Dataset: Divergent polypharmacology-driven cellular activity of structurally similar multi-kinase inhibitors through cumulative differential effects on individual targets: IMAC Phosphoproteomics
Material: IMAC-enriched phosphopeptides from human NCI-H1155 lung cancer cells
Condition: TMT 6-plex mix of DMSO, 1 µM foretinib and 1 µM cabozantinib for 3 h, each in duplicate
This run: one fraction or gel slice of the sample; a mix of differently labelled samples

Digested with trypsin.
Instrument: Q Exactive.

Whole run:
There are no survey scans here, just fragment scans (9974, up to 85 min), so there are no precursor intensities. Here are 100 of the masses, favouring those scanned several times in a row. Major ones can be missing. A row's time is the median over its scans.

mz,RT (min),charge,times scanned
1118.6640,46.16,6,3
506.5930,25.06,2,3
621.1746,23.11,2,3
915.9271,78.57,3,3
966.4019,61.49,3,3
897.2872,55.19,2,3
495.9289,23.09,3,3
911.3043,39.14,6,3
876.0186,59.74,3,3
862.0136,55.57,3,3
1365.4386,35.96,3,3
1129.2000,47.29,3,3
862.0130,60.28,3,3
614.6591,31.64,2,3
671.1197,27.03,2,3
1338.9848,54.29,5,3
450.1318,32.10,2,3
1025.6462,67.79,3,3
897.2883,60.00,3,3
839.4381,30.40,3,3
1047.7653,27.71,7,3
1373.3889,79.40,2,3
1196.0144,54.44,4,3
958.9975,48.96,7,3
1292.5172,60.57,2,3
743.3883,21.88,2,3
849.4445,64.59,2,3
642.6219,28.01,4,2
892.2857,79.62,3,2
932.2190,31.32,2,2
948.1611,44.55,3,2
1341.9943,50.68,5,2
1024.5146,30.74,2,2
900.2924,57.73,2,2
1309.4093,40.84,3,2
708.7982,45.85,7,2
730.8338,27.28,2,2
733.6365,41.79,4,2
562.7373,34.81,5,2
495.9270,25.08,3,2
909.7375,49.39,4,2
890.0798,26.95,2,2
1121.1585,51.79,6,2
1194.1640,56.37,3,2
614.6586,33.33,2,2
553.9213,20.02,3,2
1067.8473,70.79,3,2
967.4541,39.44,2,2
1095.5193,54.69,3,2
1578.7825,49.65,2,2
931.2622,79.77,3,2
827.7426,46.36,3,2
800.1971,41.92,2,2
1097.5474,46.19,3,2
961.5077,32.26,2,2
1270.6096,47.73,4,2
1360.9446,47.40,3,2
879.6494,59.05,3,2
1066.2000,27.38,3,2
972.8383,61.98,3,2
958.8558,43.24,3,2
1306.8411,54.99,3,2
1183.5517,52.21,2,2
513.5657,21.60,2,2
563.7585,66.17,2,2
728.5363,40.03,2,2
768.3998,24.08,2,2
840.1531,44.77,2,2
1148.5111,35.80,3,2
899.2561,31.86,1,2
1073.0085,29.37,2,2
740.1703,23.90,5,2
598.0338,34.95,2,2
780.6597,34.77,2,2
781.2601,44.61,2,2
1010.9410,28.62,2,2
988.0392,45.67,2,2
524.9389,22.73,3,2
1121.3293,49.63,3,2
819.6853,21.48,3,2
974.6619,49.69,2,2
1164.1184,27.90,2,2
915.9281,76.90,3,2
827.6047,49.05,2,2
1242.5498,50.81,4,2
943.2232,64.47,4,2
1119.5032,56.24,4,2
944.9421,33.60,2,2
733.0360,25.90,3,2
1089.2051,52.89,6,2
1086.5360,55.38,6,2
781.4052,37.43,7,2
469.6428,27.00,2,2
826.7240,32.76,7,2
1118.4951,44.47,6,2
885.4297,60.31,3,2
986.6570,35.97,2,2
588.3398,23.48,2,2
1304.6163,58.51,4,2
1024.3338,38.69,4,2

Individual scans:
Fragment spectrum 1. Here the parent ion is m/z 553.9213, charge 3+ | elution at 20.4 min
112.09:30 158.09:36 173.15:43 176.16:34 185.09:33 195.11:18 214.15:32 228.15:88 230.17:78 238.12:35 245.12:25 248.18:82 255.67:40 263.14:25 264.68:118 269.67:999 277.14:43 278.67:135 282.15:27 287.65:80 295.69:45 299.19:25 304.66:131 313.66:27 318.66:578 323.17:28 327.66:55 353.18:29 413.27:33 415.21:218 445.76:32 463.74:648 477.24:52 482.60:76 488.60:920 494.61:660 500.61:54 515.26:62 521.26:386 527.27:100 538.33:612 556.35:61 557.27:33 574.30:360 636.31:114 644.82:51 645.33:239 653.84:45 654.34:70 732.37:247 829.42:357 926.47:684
Best match: (+229.16)-S(+79.97)RT(+79.97)PPSAPSQSR, confident, 99%
Source protein: Serine/arginine repetitive matrix protein 2 (SRRM2, Q9UQ35)
Ion assignments: [(112.09, "imm. R-NH3"), (158.09, "y1-NH3+"), (185.09, "int. PS"), (195.11, "int. PP"), (228.15, "b2-H3PO4++"), (230.17, "whole tag"), (245.12, "y2-NH3+"), (277.14, "b2++"), (282.15, "int. PPS"), (287.65, "y5++"), (318.66, "b3-H3PO4++"), (323.17, "y6++"), (353.18, "int. PPSA"), (415.21, "y8++"), (463.74, "y9++"), (477.24, "y4+"), (521.26, "parent-H3PO4+++"), (557.27, "y5-NH3+"), (574.30, "y5+"), (636.31, "b3-H3PO4+"), (645.33, "y6+"), (732.37, "y7+"), (829.42, "y8+"), (926.47, "y9+")]

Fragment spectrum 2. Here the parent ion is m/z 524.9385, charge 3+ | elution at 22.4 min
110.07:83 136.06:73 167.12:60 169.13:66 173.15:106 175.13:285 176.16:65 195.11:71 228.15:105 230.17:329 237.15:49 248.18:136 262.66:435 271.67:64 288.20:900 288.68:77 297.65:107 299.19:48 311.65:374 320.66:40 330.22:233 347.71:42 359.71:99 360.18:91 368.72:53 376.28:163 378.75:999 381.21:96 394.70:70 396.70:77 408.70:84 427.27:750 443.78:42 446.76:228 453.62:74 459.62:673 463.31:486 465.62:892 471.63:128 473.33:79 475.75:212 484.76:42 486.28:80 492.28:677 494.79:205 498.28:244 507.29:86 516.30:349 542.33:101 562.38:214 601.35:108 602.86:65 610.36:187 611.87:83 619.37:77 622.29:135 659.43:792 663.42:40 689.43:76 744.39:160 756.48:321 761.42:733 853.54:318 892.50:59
Best match: (+229.16)-S(+79.97)RS(+79.97)PPPVSK(+229.16), confident, 99%
Source protein: Serine/arginine-rich splicing factor 2 (SRSF2, Q01130)
Ion assignments: [(167.12, "int. PP-CO"), (195.11, "int. PP"), (228.15, "b2-H3PO4++"), (230.17, "whole tag"), (311.65, "b3-H3PO4++"), (330.22, "y4++"), (360.18, "b4-H3PO4++"), (376.28, "y1+"), (378.75, "y5++"), (381.21, "int. PPVS"), (408.70, "b5-H3PO4++"), (427.27, "y6++"), (463.31, "y2+"), (492.28, "parent-H3PO4+++"), (562.38, "y3+"), (622.29, "b3-H3PO4+"), (659.43, "y4+"), (756.48, "y5+"), (853.54, "y6+")]

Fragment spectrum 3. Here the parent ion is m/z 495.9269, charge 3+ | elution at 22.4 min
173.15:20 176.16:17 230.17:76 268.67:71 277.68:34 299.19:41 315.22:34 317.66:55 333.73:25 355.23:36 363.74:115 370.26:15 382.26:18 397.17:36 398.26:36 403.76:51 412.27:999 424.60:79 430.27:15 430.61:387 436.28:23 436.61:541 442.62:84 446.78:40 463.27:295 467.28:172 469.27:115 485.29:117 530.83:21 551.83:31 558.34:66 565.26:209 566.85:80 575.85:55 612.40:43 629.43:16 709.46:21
Best match: (+229.16)-S(+79.97)VS(+79.97)PPPK(+229.16)R, confident, 99%
Source protein: Serine/arginine-rich splicing factor 6 (SRSF6, Q13247)
Ion assignments: [(230.17, "whole tag"), (315.22, "y3++"), (355.23, "y4-NH3++"), (363.74, "y4++"), (397.17, "b1+"), (398.26, "b2-H3PO4+"), (403.76, "y5-NH3++"), (412.27, "y5++"), (446.78, "y6-H3PO4++"), (463.27, "parent-H3PO4+++"), (565.26, "b3-H3PO4+"), (612.40, "y3-NH3+"), (629.43, "y3+"), (709.46, "y4-NH3+")]

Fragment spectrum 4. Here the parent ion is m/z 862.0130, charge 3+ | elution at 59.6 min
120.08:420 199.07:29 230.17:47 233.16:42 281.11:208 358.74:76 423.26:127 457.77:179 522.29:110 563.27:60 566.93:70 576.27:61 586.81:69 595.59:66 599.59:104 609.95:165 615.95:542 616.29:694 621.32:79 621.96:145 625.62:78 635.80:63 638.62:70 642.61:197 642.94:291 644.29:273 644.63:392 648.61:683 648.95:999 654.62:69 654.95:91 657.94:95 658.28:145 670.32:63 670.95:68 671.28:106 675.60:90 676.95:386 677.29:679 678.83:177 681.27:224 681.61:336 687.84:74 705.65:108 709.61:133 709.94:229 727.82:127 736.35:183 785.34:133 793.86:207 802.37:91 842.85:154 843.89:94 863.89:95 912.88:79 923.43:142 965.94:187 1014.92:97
Best match: (+229.16)-K(+229.16)EES(+79.97)EES(+79.97)DDDM(+15.99)GFGLFD, confident, 99%
Source protein: Large ribosomal subunit protein P2 (RPLP2, P05387) (or a close relative)
Ion assignments: [(120.08, "imm. F"), (230.17, "whole tag"), (281.11, "y2+"), (358.74, "b2++"), (423.26, "b3++"), (457.77, "b4-H3PO4++"), (522.29, "b5-H3PO4++"), (586.81, "b6-H3PO4++"), (635.80, "b6++"), (670.32, "b7-H3PO4++"), (727.82, "b8-H3PO4++"), (785.34, "b9-H3PO4++"), (842.85, "b10-H3PO4++")]

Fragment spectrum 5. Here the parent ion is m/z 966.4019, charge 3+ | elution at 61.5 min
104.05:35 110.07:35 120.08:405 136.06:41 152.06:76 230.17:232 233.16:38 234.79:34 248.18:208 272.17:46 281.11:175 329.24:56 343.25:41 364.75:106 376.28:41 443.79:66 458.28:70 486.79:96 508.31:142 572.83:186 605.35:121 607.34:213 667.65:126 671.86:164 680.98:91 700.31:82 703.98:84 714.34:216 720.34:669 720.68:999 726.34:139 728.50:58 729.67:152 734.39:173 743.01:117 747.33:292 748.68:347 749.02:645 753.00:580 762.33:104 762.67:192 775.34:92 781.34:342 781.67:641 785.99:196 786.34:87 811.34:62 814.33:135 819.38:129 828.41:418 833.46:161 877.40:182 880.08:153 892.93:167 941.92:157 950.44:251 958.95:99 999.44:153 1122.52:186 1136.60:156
Best match: (+229.16)-VEAK(+229.16)EES(+79.97)EES(+79.97)DEDM(+15.99)GFGLFD, confident, 99%
Source protein: Putative ribosomal protein uL10-like (RPLP0P6, Q8NHW5) (or a close relative)
Ion assignments: [(104.05, "imm. M"), (120.08, "imm. F"), (230.17, "whole tag"), (281.11, "y2+"), (329.24, "b1+"), (443.79, "b4++"), (458.28, "b2+"), (508.31, "b5++"), (572.83, "b6++"), (607.34, "b7-H3PO4++"), (671.86, "b8-H3PO4++"), (877.40, "b11-H3PO4++"), (941.92, "b12-H3PO4++"), (999.44, "b13-H3PO4++")]

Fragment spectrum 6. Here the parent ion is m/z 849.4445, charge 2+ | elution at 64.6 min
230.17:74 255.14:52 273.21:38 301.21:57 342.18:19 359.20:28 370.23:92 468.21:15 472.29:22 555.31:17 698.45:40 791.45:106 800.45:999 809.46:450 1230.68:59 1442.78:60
Best match: (+229.16)-AS(+79.97)GQAFELILSPR, confident, 99%
Source protein: Stathmin (STMN1, P16949)
Ion assignments: [(230.17, "whole tag"), (255.14, "y2-NH3+"), (273.21, "a1+"), (301.21, "b1+"), (342.18, "y3-NH3+"), (359.20, "y3+"), (370.23, "b2-H3PO4+"), (468.21, "b2+"), (472.29, "y4+"), (555.31, "b4-H3PO4+"), (698.45, "y6+"), (800.45, "parent-H3PO4++"), (1230.68, "y11+")]

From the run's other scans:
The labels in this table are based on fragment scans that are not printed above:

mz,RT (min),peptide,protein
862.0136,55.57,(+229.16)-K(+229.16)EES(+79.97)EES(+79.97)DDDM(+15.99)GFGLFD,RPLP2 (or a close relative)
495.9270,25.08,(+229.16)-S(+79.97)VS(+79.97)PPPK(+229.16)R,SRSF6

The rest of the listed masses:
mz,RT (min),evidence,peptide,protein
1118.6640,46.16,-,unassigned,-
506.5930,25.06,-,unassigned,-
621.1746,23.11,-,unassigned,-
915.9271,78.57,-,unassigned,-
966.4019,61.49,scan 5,(+229.16)-VEAK(+229.16)EES(+79.97)EES(+79.97)DEDM(+15.99)GFGLFD,RPLP0P6 (or a close relative)
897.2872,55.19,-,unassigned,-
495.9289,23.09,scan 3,(+229.16)-S(+79.97)VS(+79.97)PPPK(+229.16)R,SRSF6
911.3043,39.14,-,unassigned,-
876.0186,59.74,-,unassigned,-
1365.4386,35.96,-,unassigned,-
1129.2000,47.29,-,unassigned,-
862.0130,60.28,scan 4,(+229.16)-K(+229.16)EES(+79.97)EES(+79.97)DDDM(+15.99)GFGLFD,RPLP2 (or a close relative)
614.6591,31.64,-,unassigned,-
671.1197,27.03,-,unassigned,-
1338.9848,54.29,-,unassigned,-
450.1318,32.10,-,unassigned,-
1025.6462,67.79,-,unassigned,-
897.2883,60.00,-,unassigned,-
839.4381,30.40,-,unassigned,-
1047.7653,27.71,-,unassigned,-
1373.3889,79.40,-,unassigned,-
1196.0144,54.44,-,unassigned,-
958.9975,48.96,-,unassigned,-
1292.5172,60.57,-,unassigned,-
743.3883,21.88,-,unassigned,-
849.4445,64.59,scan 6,(+229.16)-AS(+79.97)GQAFELILSPR,STMN1
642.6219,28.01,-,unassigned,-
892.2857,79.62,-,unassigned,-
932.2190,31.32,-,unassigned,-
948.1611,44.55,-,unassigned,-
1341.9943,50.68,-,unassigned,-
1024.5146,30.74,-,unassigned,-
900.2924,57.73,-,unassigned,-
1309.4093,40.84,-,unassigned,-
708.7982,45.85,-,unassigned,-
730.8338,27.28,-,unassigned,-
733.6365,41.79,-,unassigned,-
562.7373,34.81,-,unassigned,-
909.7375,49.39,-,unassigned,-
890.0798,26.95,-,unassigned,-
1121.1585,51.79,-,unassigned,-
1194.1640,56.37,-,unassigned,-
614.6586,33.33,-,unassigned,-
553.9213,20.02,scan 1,(+229.16)-S(+79.97)RT(+79.97)PPSAPSQSR,SRRM2
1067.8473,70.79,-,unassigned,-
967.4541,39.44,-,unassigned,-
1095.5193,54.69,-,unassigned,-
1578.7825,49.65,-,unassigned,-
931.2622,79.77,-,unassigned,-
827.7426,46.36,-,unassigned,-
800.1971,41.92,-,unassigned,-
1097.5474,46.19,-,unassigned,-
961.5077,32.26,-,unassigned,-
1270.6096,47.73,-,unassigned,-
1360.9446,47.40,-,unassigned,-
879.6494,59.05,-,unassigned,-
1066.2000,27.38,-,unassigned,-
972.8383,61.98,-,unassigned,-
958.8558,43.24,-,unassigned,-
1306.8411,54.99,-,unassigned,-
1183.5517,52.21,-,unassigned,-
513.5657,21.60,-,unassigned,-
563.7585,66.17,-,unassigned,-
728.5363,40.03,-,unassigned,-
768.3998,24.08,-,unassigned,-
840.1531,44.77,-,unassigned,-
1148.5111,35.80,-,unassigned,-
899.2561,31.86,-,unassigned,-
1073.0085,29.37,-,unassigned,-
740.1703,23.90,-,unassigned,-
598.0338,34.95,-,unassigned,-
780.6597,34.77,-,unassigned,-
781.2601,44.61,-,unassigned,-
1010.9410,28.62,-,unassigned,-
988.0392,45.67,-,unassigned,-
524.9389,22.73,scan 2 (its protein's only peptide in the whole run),(+229.16)-S(+79.97)RS(+79.97)PPPVSK(+229.16),SRSF2 (rests on one peptide)
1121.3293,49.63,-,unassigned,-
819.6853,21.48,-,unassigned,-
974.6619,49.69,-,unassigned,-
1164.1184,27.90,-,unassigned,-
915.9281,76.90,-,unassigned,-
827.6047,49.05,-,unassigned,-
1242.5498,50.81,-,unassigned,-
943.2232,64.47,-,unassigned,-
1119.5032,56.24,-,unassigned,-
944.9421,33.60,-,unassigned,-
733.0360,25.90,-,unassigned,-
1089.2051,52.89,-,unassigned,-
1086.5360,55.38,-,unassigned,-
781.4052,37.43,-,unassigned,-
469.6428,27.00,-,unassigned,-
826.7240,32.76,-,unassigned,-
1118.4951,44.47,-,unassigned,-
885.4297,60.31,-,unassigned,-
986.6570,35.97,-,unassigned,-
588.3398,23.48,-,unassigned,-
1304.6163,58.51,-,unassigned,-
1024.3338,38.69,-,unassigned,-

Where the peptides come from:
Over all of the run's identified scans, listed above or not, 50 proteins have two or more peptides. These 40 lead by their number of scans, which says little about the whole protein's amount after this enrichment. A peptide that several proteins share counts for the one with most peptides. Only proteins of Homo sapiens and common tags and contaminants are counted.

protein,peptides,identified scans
"Serine/arginine repetitive matrix protein 2 (SRRM2, Q9UQ35)",4,7
"Serine/arginine repetitive matrix protein 1 (SRRM1, Q8IYB3)",5,6
"Heat shock protein HSP 90-beta (HSP90AB1, P08238)",5,6
"Actin, cytoplasmic 1 (ACTB, P60709)",3,6
"Serine/arginine-rich splicing factor 6 (SRSF6, Q13247)",2,6
"Microtubule-associated protein 1B (MAP1B, P46821)",5,5
"Alpha-enolase (ENO1, P06733)",3,5
"Stathmin (STMN1, P16949)",3,5
"Heat shock protein HSP 90-alpha (HSP90AA1, P07900)",4,4
"Nucleolin (NCL, P19338)",4,4
"Tubulin beta-4B chain (TUBB4B, P68371) (or a close relative)",3,4
"Endoplasmic reticulum chaperone BiP (HSPA5, P11021)",3,4
"Eukaryotic translation initiation factor 3 subunit A (EIF3A, Q14152)",2,4
"Large ribosomal subunit protein P2 (RPLP2, P05387)",2,4
"Calreticulin (CALR, P27797)",2,4
"Endoplasmin (HSP90B1, P14625)",2,4
"60 kDa heat shock protein, mitochondrial (HSPD1, P10809)",2,4
"Heterogeneous nuclear ribonucleoprotein U (HNRNPU, Q00839)",3,3
"E3 ubiquitin-protein ligase TRIP12 (TRIP12, Q14669)",3,3
"EF-hand domain-containing protein D2 (EFHD2, Q96C19)",3,3
"Lupus La protein (SSB, P05455)",3,3
"Ubiquitin-like modifier-activating enzyme 1 (UBA1, P22314)",3,3
"Anillin (ANLN, Q9NQW6)",3,3
"Heat shock cognate 71 kDa protein (HSPA8, P11142) (or a close relative)",2,3
"Nucleophosmin (NPM1, P06748)",2,3
"Serine/threonine-protein phosphatase 2A catalytic subunit beta isoform (PPP2CB, P62714) (or a close relative)",2,3
"Microtubule-associated protein tau (MAPT, P10636)",2,2
"Tubulin--tyrosine ligase-like protein 12 (TTLL12, Q14166)",2,2
"6-phosphogluconate dehydrogenase, decarboxylating (PGD, P52209)",2,2
"RNA-binding protein 39 (RBM39, Q14498)",2,2
"Sorting nexin-3 (SNX3, O60493)",2,2
"Elongation factor 1-alpha 1 (EEF1A1, P68104) (or a close relative)",2,2
"Nuclear pore complex protein Nup98-Nup96 (NUP98, P52948)",2,2
"26S proteasome non-ATPase regulatory subunit 1 (PSMD1, Q99460)",2,2
"Protein Wiz (WIZ, O95785)",2,2
"E3 SUMO-protein ligase RanBP2 (RANBP2, P49792)",2,2
"TP53-binding protein 1 (TP53BP1, Q12888)",2,2
"Zinc finger CCCH domain-containing protein 13 (ZC3H13, Q5T200)",2,2
"Prelamin-A/C (LMNA, P02545)",2,2
"Putative ribosomal protein uL10-like (RPLP0P6, Q8NHW5) (or a close relative)",2,2